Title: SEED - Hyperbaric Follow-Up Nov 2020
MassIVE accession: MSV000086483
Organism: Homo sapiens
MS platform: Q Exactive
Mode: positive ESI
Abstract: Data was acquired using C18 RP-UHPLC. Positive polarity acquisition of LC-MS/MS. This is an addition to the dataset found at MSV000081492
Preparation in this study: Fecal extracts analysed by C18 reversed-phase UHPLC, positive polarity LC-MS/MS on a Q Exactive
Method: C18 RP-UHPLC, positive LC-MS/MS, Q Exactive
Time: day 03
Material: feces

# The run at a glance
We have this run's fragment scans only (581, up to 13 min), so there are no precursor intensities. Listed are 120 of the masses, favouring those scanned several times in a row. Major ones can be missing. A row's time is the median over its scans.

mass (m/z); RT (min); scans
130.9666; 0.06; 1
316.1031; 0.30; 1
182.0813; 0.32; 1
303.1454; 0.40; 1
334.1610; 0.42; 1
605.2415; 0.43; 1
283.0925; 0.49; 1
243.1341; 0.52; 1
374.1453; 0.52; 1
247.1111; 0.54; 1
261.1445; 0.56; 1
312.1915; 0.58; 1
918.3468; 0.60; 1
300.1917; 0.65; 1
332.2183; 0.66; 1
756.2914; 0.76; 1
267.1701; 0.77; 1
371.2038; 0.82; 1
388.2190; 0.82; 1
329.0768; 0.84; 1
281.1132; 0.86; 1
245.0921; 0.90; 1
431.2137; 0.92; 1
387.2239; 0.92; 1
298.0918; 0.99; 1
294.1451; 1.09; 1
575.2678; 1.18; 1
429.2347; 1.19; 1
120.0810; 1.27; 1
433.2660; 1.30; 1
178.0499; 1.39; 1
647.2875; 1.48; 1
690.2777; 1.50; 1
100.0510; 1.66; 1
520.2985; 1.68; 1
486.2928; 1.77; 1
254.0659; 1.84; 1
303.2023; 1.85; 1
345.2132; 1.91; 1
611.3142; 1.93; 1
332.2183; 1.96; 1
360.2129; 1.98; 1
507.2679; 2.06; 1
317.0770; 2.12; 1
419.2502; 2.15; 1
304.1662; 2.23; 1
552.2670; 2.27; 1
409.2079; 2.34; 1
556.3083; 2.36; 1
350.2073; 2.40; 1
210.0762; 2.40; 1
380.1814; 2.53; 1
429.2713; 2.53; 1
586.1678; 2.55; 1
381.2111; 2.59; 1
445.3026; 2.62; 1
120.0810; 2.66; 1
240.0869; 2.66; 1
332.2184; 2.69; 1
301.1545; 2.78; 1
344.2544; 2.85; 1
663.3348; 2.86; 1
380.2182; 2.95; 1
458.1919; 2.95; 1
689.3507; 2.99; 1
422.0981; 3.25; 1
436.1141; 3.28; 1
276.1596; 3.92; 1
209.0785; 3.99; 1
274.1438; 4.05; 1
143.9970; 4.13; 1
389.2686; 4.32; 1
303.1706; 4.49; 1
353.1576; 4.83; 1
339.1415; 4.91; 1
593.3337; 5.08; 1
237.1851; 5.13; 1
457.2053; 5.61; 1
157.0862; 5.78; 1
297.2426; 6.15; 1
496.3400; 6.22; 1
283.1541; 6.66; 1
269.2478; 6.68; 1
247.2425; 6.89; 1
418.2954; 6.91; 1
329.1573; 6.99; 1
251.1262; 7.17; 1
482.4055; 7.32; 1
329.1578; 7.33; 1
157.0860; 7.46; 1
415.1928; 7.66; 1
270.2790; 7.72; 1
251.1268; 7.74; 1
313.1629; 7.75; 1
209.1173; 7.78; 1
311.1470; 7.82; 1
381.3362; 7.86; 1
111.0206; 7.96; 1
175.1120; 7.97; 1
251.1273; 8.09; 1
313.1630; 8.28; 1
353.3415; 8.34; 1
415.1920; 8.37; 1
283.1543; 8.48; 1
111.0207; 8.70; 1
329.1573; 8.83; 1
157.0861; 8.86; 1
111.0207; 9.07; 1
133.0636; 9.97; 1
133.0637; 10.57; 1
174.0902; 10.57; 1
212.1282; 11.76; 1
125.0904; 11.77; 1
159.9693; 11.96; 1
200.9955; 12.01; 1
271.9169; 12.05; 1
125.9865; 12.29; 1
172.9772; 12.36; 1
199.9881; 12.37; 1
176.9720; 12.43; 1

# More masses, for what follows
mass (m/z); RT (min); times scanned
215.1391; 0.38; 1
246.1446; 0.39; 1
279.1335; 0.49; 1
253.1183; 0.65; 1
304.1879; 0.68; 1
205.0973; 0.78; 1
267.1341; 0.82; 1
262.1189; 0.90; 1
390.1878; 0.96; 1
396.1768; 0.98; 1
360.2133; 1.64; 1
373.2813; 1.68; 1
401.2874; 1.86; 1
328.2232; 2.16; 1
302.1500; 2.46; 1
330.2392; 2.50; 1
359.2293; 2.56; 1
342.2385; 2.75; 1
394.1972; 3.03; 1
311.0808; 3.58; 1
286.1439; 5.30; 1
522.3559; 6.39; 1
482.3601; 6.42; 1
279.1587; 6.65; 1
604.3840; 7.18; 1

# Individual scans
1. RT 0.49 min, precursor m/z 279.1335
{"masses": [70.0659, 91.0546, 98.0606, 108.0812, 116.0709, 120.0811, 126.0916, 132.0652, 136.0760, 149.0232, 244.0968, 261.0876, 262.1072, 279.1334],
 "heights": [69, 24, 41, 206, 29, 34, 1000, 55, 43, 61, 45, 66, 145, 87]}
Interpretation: Tentatively tyrosyl-proline, NC(Cc1ccc(O)cc1)C(=O)N1CCCC1C(=O)O or a related isomer (C14H18N2O4, [M+H]+). This scan alone may not settle the call. (p = 0.52).
Fragment ions:
- 70.0659 C4H8N+
- 98.0606 C5H8NO+ (C9H11NO3 lost)
- 108.0812 C7H10N+ (C7H9NO4 lost)
- 126.0916 C7H12NO+ (C7H7NO3 lost)
- 132.0652 C5H10NO3+ (C9H9NO lost)
- 136.0760 C8H10NO+ (C6H9NO3 lost)
- 149.0232 C8H5O3+ (C6H14N2O lost)
- 244.0968 C14H14NO3+ (H2O + NH3 lost)
- 262.1072 C14H16NO4+ (NH3 lost)
- 279.1334 precursor

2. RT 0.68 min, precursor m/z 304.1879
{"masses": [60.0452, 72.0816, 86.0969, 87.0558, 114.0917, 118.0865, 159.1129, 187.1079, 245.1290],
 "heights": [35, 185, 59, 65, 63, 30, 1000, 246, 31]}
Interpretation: Tentatively Ser-Val-Val, CC(C)C(NC(=O)C(NC(=O)C(N)CO)C(C)C)C(=O)O or a related isomer (C13H25N3O5, [M+H]+). (p = 0.66).
Fragment ions:
- 72.0816 C4H10N+
- 86.0969 C5H12N+
- 87.0558 C3H7N2O+
- 114.0917 C6H12NO+ (C7H14N2O4 lost)
- 159.1129 C7H15N2O2+ (C6H11NO3 lost)
- 187.1079 C8H15N2O3+ (C5H11NO2 lost)

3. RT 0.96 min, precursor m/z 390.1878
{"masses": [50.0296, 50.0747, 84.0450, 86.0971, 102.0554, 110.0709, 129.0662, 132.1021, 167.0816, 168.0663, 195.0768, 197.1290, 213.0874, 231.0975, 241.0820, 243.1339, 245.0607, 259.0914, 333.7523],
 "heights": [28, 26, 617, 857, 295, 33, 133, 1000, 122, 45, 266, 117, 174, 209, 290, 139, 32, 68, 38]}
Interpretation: Tentatively Glu-Glu-Leu, CC(C)CC(NC(=O)C(CCC(=O)O)NC(=O)C(N)CCC(=O)O)C(=O)O or a related isomer (C16H27N3O8, [M+H]+). (p = 0.52).
Chance of each structure for C16H27N3O8 [M+H]+:
- Glu-Glu-Leu, CC(C)CC(NC(=O)C(CCC(=O)O)NC(=O)C(N)CCC(=O)O)C(=O)O, p=34%
- Glu-Glu-Ile, CCC(C)C(NC(=O)C(CCC(=O)O)NC(=O)C(N)CCC(=O)O)C(=O)O, p=10%
- other, p=56%
Fragment ions:
- 84.0450 C4H6NO+
- 86.0971 C5H12N+
- 102.0554 C4H8NO2+
- 129.0662 C5H9N2O2+
- 132.1021 C6H14NO2+
- 167.0816 C8H11N2O2+
- 168.0663 C8H10NO3+
- 195.0768 C9H11N2O3+ (C7H17NO5 lost)
- 197.1290 C10H17N2O2+ (C6H11NO6 lost)
- 213.0874 C9H13N2O4+ (C7H15NO4 lost)
- 231.0975 C9H15N2O5+ (C7H13NO3 lost)
- 241.0820 C10H13N2O5+ (C6H15NO3 lost)
- 243.1339 C11H19N2O4+ (C5H9NO4 lost)

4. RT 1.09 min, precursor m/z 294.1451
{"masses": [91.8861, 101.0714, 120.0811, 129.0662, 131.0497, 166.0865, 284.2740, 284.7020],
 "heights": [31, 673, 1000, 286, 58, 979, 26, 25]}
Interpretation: [M+H]+ of C14H19N3O4; probably Ala-Gly-Phe, CC(N)C(=O)NCC(=O)NC(Cc1ccccc1)C(=O)O or a near isomer. (p = 0.74).
Fragment ions:
- 101.0714 C4H9N2O+ (C10H11NO3 lost)
- 120.0811 C8H10N+ (C6H10N2O4 lost)
- 129.0662 C5H9N2O2+ (C9H11NO2 lost)
- 131.0497 C9H7O+ (C5H13N3O3 lost)
- 166.0865 C9H12NO2+ (C5H8N2O2 lost)

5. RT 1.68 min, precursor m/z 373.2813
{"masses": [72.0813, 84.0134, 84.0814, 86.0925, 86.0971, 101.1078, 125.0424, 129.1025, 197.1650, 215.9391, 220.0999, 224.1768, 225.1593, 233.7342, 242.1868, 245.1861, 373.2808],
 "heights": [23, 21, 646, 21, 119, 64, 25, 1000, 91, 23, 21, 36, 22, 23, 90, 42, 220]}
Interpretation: Tentatively Leu-Lys-Leu, CC(C)CC(N)C(=O)NC(CCCCN)C(=O)NC(CC(C)C)C(=O)O or a related isomer (C18H36N4O4, [M+H]+). (p = 0.52). Likely class: Polypeptides.
Fragment ions:
- 84.0814 C5H10N+
- 86.0971 C5H12N+
- 101.1078 C5H13N2+
- 129.1025 C6H13N2O+
- 197.1650 C11H21N2O+ (C7H16N2O3 lost)
- 242.1868 C12H24N3O2+ (C6H13NO2 lost)
- 245.1861 C12H25N2O3+ (C6H12N2O lost)
- 373.2808 precursor

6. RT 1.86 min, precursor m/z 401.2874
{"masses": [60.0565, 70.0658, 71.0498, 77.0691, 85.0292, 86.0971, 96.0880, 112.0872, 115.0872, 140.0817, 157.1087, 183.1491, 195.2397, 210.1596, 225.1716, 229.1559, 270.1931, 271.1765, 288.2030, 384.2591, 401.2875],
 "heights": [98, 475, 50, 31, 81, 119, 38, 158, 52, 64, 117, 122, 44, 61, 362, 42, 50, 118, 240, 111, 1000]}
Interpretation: Tentatively Arg-Ile-Ile, CCC(C)C(NC(=O)C(NC(=O)C(N)CCCN=C(N)N)C(C)CC)C(=O)O or a related isomer (C18H36N6O4, [M+H]+). (p = 0.52). Likely class: Polypeptides.
Chance of each structure for C18H36N6O4 [M+H]+:
- Arg-Ile-Ile, CCC(C)C(NC(=O)C(NC(=O)C(N)CCCN=C(N)N)C(C)CC)C(=O)O, p=10%
- Arg-Leu-Leu, CC(C)CC(NC(=O)C(CC(C)C)NC(=O)C(N)CCCN=C(N)N)C(=O)O, p=5%
- Arg-Leu-Ile, CCC(C)C(NC(=O)C(CC(C)C)NC(=O)C(N)CCCN=C(N)N)C(=O)O, p=4%
- other, p=81%
Fragment ions:
- 70.0658 C4H8N+
- 71.0498 C4H7O+
- 85.0292 C4H5O2+
- 86.0971 C5H12N+
- 112.0872 C5H10N3+
- 115.0872 C5H11N2O+
- 140.0817 C6H10N3O+
- 157.1087 C6H13N4O+
- 183.1491 C10H19N2O+
- 225.1716 C11H21N4O+ (C7H16N2O3 lost)
- 229.1559 C11H21N2O3+ (C7H16N4O lost)
- 270.1931 C12H24N5O2+ (C6H13NO2 lost)
- 271.1765 C12H23N4O3+ (C6H14N2O lost)
- 288.2030 C12H26N5O3+ (C6H11NO lost)
- 401.2875 precursor

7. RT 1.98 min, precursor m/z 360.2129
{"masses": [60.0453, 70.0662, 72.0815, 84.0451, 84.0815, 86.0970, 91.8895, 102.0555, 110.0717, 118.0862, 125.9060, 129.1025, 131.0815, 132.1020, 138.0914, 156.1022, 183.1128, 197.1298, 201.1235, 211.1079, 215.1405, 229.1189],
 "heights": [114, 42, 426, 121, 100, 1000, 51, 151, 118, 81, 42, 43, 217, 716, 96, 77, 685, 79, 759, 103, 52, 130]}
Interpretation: Tentatively Glu-Val-Ile, CCC(C)C(NC(=O)C(NC(=O)C(N)CCC(=O)O)C(C)C)C(=O)O or a related isomer (C16H29N3O6, [M+H]+). (p = 0.52).
Chance of each structure for C16H29N3O6 [M+H]+:
- Glu-Val-Ile, CCC(C)C(NC(=O)C(NC(=O)C(N)CCC(=O)O)C(C)C)C(=O)O, p=25%
- Glu-Val-Leu, CC(C)CC(NC(=O)C(NC(=O)C(N)CCC(=O)O)C(C)C)C(=O)O, p=13%
- other, p=62%
Fragment ions:
- 60.0453 C2H6NO+
- 70.0662 C4H8N+
- 72.0815 C4H10N+
- 84.0451 C4H6NO+
- 84.0815 C5H10N+
- 86.0970 C5H12N+
- 102.0555 C4H8NO2+
- 110.0717 C5H8N3+
- 118.0862 C5H12NO2+
- 129.1025 C6H13N2O+
- 131.0815 C5H11N2O2+
- 132.1020 C6H14NO2+
- 138.0914 C8H12NO+
- 156.1022 C8H14NO2+
- 183.1128 C9H15N2O2+ (C7H15NO4 lost)
- 197.1298 C10H17N2O2+ (C6H13NO4 lost)
- 201.1235 C9H17N2O3+ (C7H13NO3 lost)
- 211.1079 C10H15N2O3+ (C6H15NO3 lost)
- 229.1189 C10H17N2O4+ (C6H13NO2 lost)

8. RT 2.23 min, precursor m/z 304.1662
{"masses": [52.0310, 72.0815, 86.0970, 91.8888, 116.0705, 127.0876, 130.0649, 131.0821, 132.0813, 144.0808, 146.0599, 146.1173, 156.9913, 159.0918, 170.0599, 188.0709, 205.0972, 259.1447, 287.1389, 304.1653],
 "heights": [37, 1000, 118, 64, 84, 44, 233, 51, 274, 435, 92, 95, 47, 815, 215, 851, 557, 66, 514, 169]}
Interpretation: [M+H]+ of C16H21N3O3; probably Val-trp, CC(C)C(N)C(=O)NC(Cc1c[nH]c2ccccc12)C(=O)O or a near isomer. (p = 0.74).
Fragment ions:
- 72.0815 C4H10N+
- 86.0970 C5H12N+
- 116.0705 C5H10NO2+ (C11H12N2O lost)
- 127.0876 C6H11N2O+ (C10H11NO2 lost)
- 130.0649 C9H8N+ (C7H14N2O3 lost)
- 131.0821 C5H11N2O2+ (C11H11NO lost)
- 132.0813 C9H10N+ (C7H12N2O3 lost)
- 144.0808 C10H10N+ (C6H12N2O3 lost)
- 146.0599 C9H8NO+ (C7H14N2O2 lost)
- 146.1173 C7H16NO2+ (C9H6N2O lost)
- 159.0918 C10H11N2+ (C6H11NO3 lost)
- 170.0599 C11H8NO+ (C5H14N2O2 lost)
- 188.0709 C11H10NO2+ (C5H12N2O lost)
- 205.0972 C11H13N2O2+ (C5H9NO lost)
- 259.1447 C15H19N2O2+ (CH3NO lost)
- 287.1389 C16H19N2O3+ (NH3 lost)
- 304.1653 precursor

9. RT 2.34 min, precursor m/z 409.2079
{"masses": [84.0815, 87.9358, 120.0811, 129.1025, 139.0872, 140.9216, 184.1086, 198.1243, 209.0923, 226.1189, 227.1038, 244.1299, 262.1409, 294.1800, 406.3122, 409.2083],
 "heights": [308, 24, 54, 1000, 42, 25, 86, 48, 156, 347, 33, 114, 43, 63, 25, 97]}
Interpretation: [M+H]+ of C19H28N4O6; probably Asp-Lys-Phe, NCCCCC(NC(=O)C(N)CC(=O)O)C(=O)NC(Cc1ccccc1)C(=O)O or a near isomer. (p = 0.71).
Fragment ions:
- 84.0815 C5H10N+
- 120.0811 C8H10N+
- 129.1025 C6H13N2O+
- 139.0872 C7H11N2O+
- 184.1086 C8H14N3O2+
- 198.1243 C9H16N3O2+
- 209.0923 C10H13N2O3+
- 226.1189 C10H16N3O3+ (C9H13NO3 lost)
- 244.1299 C10H18N3O4+ (C9H11NO2 lost)
- 262.1409 C10H20N3O5+ (C9H9NO lost)
- 409.2083 precursor

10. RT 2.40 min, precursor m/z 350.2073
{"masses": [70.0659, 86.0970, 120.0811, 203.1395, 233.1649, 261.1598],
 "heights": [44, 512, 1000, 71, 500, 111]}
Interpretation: Tentatively Phe-Ile-Ala, CCC(C)C(NC(=O)C(N)Cc1ccccc1)C(=O)NC(C)C(=O)O or a related isomer (C18H27N3O4, [M+H]+). (p = 0.52).
Chance of each structure for C18H27N3O4 [M+H]+:
- Phe-Ile-Ala, CCC(C)C(NC(=O)C(N)Cc1ccccc1)C(=O)NC(C)C(=O)O, p=7%
- Leu-Phe-Ala, CC(C)CC(N)C(=O)NC(Cc1ccccc1)C(=O)NC(C)C(=O)O, p=6%
- Ile-Phe-Ala, CCC(C)C(N)C(=O)NC(Cc1ccccc1)C(=O)NC(C)C(=O)O, p=4%
- Phe-Ala-Ile, CCC(C)C(NC(=O)C(C)NC(=O)C(N)Cc1ccccc1)C(=O)O, p=3%
- other, p=80%
Fragment ions:
- 70.0659 C4H8N+
- 86.0970 C5H12N+
- 120.0811 C8H10N+
- 203.1395 C9H19N2O3+ (C9H9NO lost)
- 233.1649 C14H21N2O+ (C4H7NO3 lost)
- 261.1598 C15H21N2O2+ (C3H7NO2 lost)

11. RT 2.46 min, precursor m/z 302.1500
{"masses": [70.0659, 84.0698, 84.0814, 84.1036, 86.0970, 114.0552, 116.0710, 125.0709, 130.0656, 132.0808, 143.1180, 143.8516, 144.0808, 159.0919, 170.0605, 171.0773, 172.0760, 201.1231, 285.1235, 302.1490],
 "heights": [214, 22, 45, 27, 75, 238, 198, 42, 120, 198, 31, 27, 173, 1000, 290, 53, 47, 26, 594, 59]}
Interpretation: [M+H]+ of C16H19N3O3: trp-pro, NC(Cc1c[nH]c2ccccc12)C(=O)N1CCCC1C(=O)O, or an isomer much like it. (p = 0.94).
Fragment ions:
- 70.0659 C4H8N+
- 84.0814 C5H10N+
- 86.0970 C5H12N+
- 114.0552 C5H8NO2+ (C11H12N2O lost)
- 116.0710 C5H10NO2+ (C11H10N2O lost)
- 125.0709 C6H9N2O+ (C10H11NO2 lost)
- 130.0656 C9H8N+ (C7H12N2O3 lost)
- 132.0808 C9H10N+ (C7H10N2O3 lost)
- 144.0808 C10H10N+ (C6H10N2O3 lost)
- 159.0919 C10H11N2+ (C6H9NO3 lost)
- 170.0605 C11H8NO+ (C5H12N2O2 lost)
- 171.0773 C7H11N2O3+ (C9H9N lost)
- 172.0760 C11H10NO+ (C5H10N2O2 lost)
- 285.1235 C16H17N2O3+ (NH3 lost)
- 302.1490 precursor

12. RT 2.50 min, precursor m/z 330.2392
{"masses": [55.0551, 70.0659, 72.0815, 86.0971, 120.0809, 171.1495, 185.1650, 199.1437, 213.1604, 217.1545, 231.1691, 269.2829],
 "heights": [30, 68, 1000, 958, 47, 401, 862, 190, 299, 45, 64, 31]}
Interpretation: Tentatively Val-Val-Ile, CCC(C)C(NC(=O)C(NC(=O)C(N)C(C)C)C(C)C)C(=O)O or a related isomer (C16H31N3O4, [M+H]+). (p = 0.53). Likely class: Polypeptides.
Chance of each structure for C16H31N3O4 [M+H]+:
- Val-Val-Ile, CCC(C)C(NC(=O)C(NC(=O)C(N)C(C)C)C(C)C)C(=O)O, p=21%
- Val-Ile-Val, CCC(C)C(NC(=O)C(N)C(C)C)C(=O)NC(C(=O)O)C(C)C, p=13%
- other, p=66%
Fragment ions:
- 70.0659 C4H8N+
- 72.0815 C4H10N+
- 86.0971 C5H12N+
- 120.0809 C8H10N+
- 171.1495 C9H19N2O+ (C7H13NO3 lost)
- 185.1650 C10H21N2O+ (C6H11NO3 lost)
- 199.1437 C10H19N2O2+ (C6H13NO2 lost)
- 213.1604 C11H21N2O2+ (C5H11NO2 lost)
- 217.1545 C10H21N2O3+ (C6H11NO lost)

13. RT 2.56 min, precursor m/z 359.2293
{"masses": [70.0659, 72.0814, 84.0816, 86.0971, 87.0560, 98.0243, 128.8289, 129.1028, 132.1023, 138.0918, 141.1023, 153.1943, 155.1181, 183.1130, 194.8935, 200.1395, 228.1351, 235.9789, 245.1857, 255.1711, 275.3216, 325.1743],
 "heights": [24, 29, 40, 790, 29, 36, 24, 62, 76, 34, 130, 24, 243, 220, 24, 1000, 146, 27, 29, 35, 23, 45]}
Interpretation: Tentatively Asn-Leu-Ile, CCC(C)C(NC(=O)C(CC(C)C)NC(=O)C(N)CC(N)=O)C(=O)O or a related isomer (C16H30N4O5, [M+H]+). (p = 0.52).
Fragment ions:
- 84.0816 C5H10N+
- 86.0971 C5H12N+
- 129.1028 C6H13N2O+
- 132.1023 C6H14NO2+
- 141.1023 C7H13N2O+
- 155.1181 C8H15N2O+
- 183.1130 C9H15N2O2+ (C7H16N2O3 lost)
- 200.1395 C9H18N3O2+ (C7H13NO3 lost)
- 228.1351 C10H18N3O3+ (C6H13NO2 lost)

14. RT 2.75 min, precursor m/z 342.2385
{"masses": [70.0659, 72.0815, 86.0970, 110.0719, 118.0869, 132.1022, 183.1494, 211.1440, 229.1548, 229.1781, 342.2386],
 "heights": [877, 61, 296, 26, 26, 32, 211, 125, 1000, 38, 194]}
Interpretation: C17H31N3O4, seen as [M+H]+. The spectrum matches diprotin A, CCC(C)C(N)C(=O)N1CCCC1C(=O)NC(C(=O)O)C(C)CC (MSI level 2). Isomers are not excluded.
Fragment ions:
- 70.0659 C4H8N+
- 86.0970 C5H12N+
- 132.1022 C6H14NO2+
- 183.1494 C10H19N2O+ (C7H13NO3 lost)
- 211.1440 C11H19N2O2+ (C6H13NO2 lost)
- 229.1548 C11H21N2O3+ (C6H11NO lost)
- 342.2386 precursor

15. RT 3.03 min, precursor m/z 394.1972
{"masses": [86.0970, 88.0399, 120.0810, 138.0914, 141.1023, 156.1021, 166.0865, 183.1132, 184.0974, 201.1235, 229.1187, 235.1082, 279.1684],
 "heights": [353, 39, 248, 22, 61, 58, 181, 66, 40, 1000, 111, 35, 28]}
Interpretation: Tentatively Asp-Ile-Phe, CCC(C)C(NC(=O)C(N)CC(=O)O)C(=O)NC(Cc1ccccc1)C(=O)O or a related isomer (C19H27N3O6, [M+H]+). (p = 0.52).
Fragment ions:
- 86.0970 C5H12N+
- 120.0810 C8H10N+
- 141.1023 C7H13N2O+
- 156.1021 C8H14NO2+
- 166.0865 C9H12NO2+
- 183.1132 C9H15N2O2+
- 184.0974 C9H14NO3+
- 201.1235 C9H17N2O3+ (C10H11NO3 lost)
- 229.1187 C10H17N2O4+ (C9H11NO2 lost)

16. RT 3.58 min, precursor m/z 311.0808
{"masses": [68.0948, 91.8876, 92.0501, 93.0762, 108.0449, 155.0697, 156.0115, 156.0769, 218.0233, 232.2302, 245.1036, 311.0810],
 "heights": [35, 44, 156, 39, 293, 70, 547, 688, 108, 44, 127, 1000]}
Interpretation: Level 2: Sulfadimethoxine | C12H14N4O4S | [M+H]+ | COc1cc(NS(=O)(=O)c2ccc(N)cc2)nc(OC)n1 The isomer Sulfadoxine (COc1ncnc(NS(=O)(=O)c2ccc(N)cc2)c1OC) fits about as well.
Fragment ions:
- 92.0501 C6H6N+
- 108.0449 C6H6NO+
- 155.0697 C8H11O3+ (C4H4N4OS lost)
- 156.0115 C6H6NO2S+ (C6H9N3O2 lost)
- 156.0769 C6H10N3O2+ (C6H5NO2S lost)
- 218.0233 C6H8N3O4S+ (C6H7N lost)
- 245.1036 C12H13N4O2+ (H2O2S lost)
- 311.0810 precursor

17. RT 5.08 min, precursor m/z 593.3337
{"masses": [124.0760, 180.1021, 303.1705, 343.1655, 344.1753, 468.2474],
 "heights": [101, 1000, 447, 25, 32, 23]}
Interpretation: Likely Urobilinogen, CCC1=C(C)C(Cc2[nH]c(Cc3[nH]c(CC4NC(=O)C(C)=C4CC)c(C)c3CCC(=O)O)c(CCC(=O)O)c2C)NC1=O (C33H44N4O6, [M+H]+). (p = 0.70).
Chance of each structure for C33H44N4O6 [M+H]+:
- Urobilinogen, CCC1=C(C)C(Cc2[nH]c(Cc3[nH]c(CC4NC(=O)C(C)=C4CC)c(C)c3CCC(=O)O)c(CCC(=O)O)c2C)NC1=O, p=70%
- CCC1=C(C)C(Cc2[nH]c(Cc3[nH]c(CC4NC(=O)C(CC)=C4C)c(C)c3CCC(=O)O)c(CCC(=O)O)c2C)NC1=O, p=6%
- other, p=24%
Fragment ions:
- 124.0760 C7H10NO+
- 180.1021 C10H14NO2+
- 303.1705 C17H23N2O3+

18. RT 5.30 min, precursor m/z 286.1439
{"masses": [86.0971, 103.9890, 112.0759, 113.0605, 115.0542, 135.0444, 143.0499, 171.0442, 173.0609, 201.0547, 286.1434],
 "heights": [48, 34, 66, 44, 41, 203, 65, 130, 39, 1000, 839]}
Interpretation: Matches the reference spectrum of Piperine. Formula C17H19NO3, ion [M+H]+, structure O=C(C=CC=Cc1ccc2c(c1)OCO2)N1CCCCC1.
Fragment ions:
- 86.0971 C5H12N+ from *N1CCCCC1
- 112.0759 C6H10NO+ from *C(=O)N1CCCCC1
- 115.0542 C9H7+ (C8H13NO3 lost)
- 135.0444 C8H7O2+ (C9H13NO lost)
- 143.0499 C10H7O+ (C7H13NO2 lost)
- 171.0442 C11H7O2+ (C6H13NO lost)
- 173.0609 C11H9O2+ from *C=CC=Cc1ccc2c(c1)OCO2
- 201.0547 C12H9O3+ from *C(=O)C=CC=Cc1ccc2c(c1)OCO2
- 286.1434 precursor

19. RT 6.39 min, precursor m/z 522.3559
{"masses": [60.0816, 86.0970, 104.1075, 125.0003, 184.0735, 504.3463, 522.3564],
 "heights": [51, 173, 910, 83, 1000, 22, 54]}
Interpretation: LPC 18:1, C26H52NO7P, [M+H]+; lysophosphatidylcholine by its class-specific fragments.
Fragment ions:
- 60.0816 C3H10N+
- 86.0970 C5H12N+
- 104.1075 C5H14NO+
- 125.0003 C2H6O4P+
- 184.0735 C5H15NO4P+
- 522.3564 precursor

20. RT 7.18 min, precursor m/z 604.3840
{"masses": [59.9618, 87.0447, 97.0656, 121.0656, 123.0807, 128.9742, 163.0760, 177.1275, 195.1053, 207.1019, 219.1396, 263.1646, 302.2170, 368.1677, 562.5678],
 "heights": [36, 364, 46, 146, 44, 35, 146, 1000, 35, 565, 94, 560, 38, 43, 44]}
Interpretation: Likely Cc1cc(CCC(=O)OCCOCCOCCOC(=O)CCc2cc(C)c(O)c(C(C)(C)C)c2)cc(C(C)(C)C)c1O (C34H50O8, [M+NH4]+). (p = 0.84).
Chance of each structure for C34H50O8 [M+NH4]+:
- Cc1cc(CCC(=O)OCCOCCOCCOC(=O)CCc2cc(C)c(O)c(C(C)(C)C)c2)cc(C(C)(C)C)c1O, p=84%
- other, p=16%
Fragment ions:
- 87.0447 C4H7O2+
- 97.0656 C6H9O+
- 121.0656 C8H9O+
- 123.0807 C8H11O+
- 163.0760 C10H11O2+
- 177.1275 C12H17O+ from *Cc1cc(C)c(O)c(C(C)(C)C)c1
- 207.1019 C12H15O3+
- 263.1646 C16H23O3+ from *CCOC(=O)CCc1cc(C)c(O)c(C(C)(C)C)c1

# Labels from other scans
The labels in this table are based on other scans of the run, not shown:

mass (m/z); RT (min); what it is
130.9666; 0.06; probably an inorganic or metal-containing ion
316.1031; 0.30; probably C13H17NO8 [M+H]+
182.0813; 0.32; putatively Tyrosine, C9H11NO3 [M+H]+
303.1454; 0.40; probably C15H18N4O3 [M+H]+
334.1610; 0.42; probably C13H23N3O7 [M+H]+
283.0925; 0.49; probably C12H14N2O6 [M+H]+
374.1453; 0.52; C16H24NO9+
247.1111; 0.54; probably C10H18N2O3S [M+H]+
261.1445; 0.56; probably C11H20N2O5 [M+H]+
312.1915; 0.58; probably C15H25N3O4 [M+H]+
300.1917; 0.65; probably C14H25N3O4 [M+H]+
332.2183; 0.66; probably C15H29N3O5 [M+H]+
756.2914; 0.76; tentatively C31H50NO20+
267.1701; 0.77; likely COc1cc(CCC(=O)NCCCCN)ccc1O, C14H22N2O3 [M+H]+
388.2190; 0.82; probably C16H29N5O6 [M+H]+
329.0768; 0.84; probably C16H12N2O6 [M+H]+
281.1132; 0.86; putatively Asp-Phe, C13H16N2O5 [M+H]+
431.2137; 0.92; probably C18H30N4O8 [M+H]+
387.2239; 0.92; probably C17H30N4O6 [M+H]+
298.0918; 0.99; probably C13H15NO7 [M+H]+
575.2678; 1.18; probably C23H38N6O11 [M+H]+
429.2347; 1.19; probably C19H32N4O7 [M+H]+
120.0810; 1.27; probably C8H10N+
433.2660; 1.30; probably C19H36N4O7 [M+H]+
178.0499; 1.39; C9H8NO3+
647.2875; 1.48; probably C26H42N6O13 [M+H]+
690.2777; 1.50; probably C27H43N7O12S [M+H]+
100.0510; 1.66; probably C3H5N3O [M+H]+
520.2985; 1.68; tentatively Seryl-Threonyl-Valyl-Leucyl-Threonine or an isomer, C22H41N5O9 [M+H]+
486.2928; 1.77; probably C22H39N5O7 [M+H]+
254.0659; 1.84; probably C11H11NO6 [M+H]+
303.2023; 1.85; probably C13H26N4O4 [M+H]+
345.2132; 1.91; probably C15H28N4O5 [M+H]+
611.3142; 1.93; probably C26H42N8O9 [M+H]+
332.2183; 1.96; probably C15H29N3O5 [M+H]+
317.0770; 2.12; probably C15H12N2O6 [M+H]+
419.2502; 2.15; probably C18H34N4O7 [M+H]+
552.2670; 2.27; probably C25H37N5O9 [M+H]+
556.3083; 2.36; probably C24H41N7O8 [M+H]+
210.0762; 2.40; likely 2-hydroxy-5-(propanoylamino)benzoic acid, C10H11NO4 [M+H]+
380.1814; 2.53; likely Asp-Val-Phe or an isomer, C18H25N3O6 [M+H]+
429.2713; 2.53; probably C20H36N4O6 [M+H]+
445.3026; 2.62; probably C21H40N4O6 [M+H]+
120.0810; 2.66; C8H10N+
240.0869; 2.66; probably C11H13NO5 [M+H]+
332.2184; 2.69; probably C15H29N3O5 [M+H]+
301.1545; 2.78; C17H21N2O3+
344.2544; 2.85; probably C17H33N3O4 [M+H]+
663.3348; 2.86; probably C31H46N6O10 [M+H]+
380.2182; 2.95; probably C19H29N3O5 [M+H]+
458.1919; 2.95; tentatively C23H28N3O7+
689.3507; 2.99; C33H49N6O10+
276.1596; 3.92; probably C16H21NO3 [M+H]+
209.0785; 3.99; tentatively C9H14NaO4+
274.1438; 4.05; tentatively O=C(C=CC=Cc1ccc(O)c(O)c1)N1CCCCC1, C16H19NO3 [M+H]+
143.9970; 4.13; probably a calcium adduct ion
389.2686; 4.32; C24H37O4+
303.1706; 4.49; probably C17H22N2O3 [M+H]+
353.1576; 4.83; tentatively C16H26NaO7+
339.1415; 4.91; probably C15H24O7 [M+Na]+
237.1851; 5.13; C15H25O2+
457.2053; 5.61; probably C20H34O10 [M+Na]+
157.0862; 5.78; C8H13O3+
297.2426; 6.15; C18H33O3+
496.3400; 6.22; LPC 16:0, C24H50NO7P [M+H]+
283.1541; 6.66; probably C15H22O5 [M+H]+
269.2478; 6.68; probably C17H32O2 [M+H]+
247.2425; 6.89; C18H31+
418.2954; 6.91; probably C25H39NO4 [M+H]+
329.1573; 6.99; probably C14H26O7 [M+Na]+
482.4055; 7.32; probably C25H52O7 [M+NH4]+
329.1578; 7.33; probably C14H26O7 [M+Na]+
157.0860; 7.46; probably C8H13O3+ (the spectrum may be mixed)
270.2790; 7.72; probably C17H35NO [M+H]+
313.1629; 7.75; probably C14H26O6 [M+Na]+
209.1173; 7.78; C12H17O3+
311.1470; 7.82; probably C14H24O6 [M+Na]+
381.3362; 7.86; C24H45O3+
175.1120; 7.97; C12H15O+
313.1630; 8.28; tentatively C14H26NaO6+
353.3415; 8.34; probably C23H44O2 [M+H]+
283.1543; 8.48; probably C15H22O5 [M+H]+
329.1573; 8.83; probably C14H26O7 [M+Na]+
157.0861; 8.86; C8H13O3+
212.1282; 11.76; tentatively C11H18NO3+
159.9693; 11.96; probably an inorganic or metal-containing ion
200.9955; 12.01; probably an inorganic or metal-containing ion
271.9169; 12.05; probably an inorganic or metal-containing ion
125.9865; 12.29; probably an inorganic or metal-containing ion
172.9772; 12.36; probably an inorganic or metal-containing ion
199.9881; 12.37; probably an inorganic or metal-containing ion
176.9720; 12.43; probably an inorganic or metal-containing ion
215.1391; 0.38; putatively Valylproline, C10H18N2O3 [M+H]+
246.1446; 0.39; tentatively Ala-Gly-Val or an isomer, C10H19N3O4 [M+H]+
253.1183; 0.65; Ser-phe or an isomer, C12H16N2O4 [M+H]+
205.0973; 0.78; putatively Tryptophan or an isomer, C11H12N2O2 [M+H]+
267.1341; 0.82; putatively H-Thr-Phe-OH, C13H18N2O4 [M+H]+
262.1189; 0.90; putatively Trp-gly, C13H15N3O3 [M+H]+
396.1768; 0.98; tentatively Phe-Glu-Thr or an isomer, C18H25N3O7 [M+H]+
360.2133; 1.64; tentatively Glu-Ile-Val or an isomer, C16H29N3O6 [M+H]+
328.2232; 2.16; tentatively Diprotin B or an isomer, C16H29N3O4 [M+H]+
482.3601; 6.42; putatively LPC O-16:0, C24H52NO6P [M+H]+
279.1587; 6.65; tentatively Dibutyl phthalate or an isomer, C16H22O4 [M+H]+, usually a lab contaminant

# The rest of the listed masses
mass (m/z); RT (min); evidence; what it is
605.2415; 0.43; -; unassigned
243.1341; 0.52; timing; probably [M+H-H2O]+ of the molecule that gives 261.1445 (C11H20N2O5)
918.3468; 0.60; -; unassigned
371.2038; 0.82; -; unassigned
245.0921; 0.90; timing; probably [M+H-NH3]+ of the molecule that gives 262.1189 (putatively Trp-gly)
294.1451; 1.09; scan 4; likely Ala-Gly-Phe or an isomer, C14H19N3O4 [M+H]+
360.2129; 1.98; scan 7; tentatively Glu-Val-Ile or an isomer, C16H29N3O6 [M+H]+
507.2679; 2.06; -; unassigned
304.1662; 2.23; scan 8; likely Val-trp or an isomer, C16H21N3O3 [M+H]+
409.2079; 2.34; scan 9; likely Asp-Lys-Phe or an isomer, C19H28N4O6 [M+H]+
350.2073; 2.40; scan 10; tentatively Phe-Ile-Ala or an isomer, C18H27N3O4 [M+H]+
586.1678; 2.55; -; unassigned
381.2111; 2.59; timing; probably [M+Na]+ of the molecule that gives 359.2293 (tentatively Asn-Leu-Ile or an isomer)
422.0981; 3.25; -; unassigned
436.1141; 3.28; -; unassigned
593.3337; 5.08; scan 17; likely Urobilinogen, C33H44N4O6 [M+H]+
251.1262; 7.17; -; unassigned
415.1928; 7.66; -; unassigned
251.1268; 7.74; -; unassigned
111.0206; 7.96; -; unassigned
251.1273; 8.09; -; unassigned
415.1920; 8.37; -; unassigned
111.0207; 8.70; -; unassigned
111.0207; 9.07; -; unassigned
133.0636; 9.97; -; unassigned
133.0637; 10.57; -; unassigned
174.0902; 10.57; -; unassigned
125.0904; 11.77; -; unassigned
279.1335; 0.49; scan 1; tentatively tyrosyl-proline or an isomer, C14H18N2O4 [M+H]+
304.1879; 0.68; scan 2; tentatively Ser-Val-Val or an isomer, C13H25N3O5 [M+H]+
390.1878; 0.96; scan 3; tentatively Glu-Glu-Leu or an isomer, C16H27N3O8 [M+H]+
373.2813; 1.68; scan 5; tentatively Leu-Lys-Leu or an isomer, C18H36N4O4 [M+H]+
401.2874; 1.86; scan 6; tentatively Arg-Ile-Ile or an isomer, C18H36N6O4 [M+H]+
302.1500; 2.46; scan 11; trp-pro or an isomer, C16H19N3O3 [M+H]+
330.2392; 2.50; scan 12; tentatively Val-Val-Ile or an isomer, C16H31N3O4 [M+H]+
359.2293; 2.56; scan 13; tentatively Asn-Leu-Ile or an isomer, C16H30N4O5 [M+H]+
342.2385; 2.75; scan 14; putatively diprotin A or an isomer, C17H31N3O4 [M+H]+
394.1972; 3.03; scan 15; tentatively Asp-Ile-Phe or an isomer, C19H27N3O6 [M+H]+
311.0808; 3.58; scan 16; putatively Sulfadimethoxine or an isomer, C12H14N4O4S [M+H]+, often an added standard
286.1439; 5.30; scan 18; putatively Piperine, C17H19NO3 [M+H]+
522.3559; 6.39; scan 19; LPC 18:1, C26H52NO7P [M+H]+
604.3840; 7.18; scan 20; likely Cc1cc(CCC(=O)OCCOCCOCCOC(=O)CCc2cc(C)c(O)c(C(C)(C)C)c2)cc(C(C)(C)C)c1O, C34H50O8 [M+NH4]+, usually a lab contaminant

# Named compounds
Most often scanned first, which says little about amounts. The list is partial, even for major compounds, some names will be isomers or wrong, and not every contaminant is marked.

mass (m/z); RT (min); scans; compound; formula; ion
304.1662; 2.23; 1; likely Val-trp or an isomer; C16H21N3O3; [M+H]+
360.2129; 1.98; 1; tentatively Glu-Val-Ile or an isomer; C16H29N3O6; [M+H]+
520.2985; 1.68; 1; tentatively Seryl-Threonyl-Valyl-Leucyl-Threonine or an isomer; C22H41N5O9; [M+H]+
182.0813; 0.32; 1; putatively Tyrosine; C9H11NO3; [M+H]+
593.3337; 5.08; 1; likely Urobilinogen; C33H44N4O6; [M+H]+
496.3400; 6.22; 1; LPC 16:0; C24H50NO7P; [M+H]+
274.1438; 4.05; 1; tentatively O=C(C=CC=Cc1ccc(O)c(O)c1)N1CCCCC1; C16H19NO3; [M+H]+
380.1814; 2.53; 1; likely Asp-Val-Phe or an isomer; C18H25N3O6; [M+H]+
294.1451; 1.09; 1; likely Ala-Gly-Phe or an isomer; C14H19N3O4; [M+H]+
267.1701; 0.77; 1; likely COc1cc(CCC(=O)NCCCCN)ccc1O; C14H22N2O3; [M+H]+
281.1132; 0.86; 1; putatively Asp-Phe; C13H16N2O5; [M+H]+
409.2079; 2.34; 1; likely Asp-Lys-Phe or an isomer; C19H28N4O6; [M+H]+
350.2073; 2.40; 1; tentatively Phe-Ile-Ala or an isomer; C18H27N3O4; [M+H]+
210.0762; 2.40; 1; likely 2-hydroxy-5-(propanoylamino)benzoic acid; C10H11NO4; [M+H]+
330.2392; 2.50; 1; tentatively Val-Val-Ile or an isomer; C16H31N3O4; [M+H]+
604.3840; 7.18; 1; likely Cc1cc(CCC(=O)OCCOCCOCCOC(=O)CCc2cc(C)c(O)c(C(C)(C)C)c2)cc(C(C)(C)C)c1O, usually a lab contaminant; C34H50O8; [M+NH4]+
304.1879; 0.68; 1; tentatively Ser-Val-Val or an isomer; C13H25N3O5; [M+H]+
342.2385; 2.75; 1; putatively diprotin A or an isomer; C17H31N3O4; [M+H]+
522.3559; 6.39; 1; LPC 18:1; C26H52NO7P; [M+H]+
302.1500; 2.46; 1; trp-pro or an isomer; C16H19N3O3; [M+H]+
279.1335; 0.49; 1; tentatively tyrosyl-proline or an isomer; C14H18N2O4; [M+H]+
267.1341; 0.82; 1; putatively H-Thr-Phe-OH; C13H18N2O4; [M+H]+
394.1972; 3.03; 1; tentatively Asp-Ile-Phe or an isomer; C19H27N3O6; [M+H]+
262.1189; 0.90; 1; putatively Trp-gly; C13H15N3O3; [M+H]+
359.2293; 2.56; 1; tentatively Asn-Leu-Ile or an isomer; C16H30N4O5; [M+H]+
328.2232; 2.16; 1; tentatively Diprotin B or an isomer; C16H29N3O4; [M+H]+
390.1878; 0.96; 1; tentatively Glu-Glu-Leu or an isomer; C16H27N3O8; [M+H]+
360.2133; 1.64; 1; tentatively Glu-Ile-Val or an isomer; C16H29N3O6; [M+H]+
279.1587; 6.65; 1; tentatively Dibutyl phthalate or an isomer, usually a lab contaminant; C16H22O4; [M+H]+
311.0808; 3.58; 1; putatively Sulfadimethoxine or an isomer, often an added standard; C12H14N4O4S; [M+H]+
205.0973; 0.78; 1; putatively Tryptophan or an isomer; C11H12N2O2; [M+H]+
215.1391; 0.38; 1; putatively Valylproline; C10H18N2O3; [M+H]+
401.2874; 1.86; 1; tentatively Arg-Ile-Ile or an isomer; C18H36N6O4; [M+H]+
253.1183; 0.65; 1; Ser-phe or an isomer; C12H16N2O4; [M+H]+
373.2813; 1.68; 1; tentatively Leu-Lys-Leu or an isomer; C18H36N4O4; [M+H]+
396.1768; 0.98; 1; tentatively Phe-Glu-Thr or an isomer; C18H25N3O7; [M+H]+
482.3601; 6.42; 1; putatively LPC O-16:0; C24H52NO6P; [M+H]+
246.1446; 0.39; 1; tentatively Ala-Gly-Val or an isomer; C10H19N3O4; [M+H]+
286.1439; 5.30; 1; putatively Piperine; C17H19NO3; [M+H]+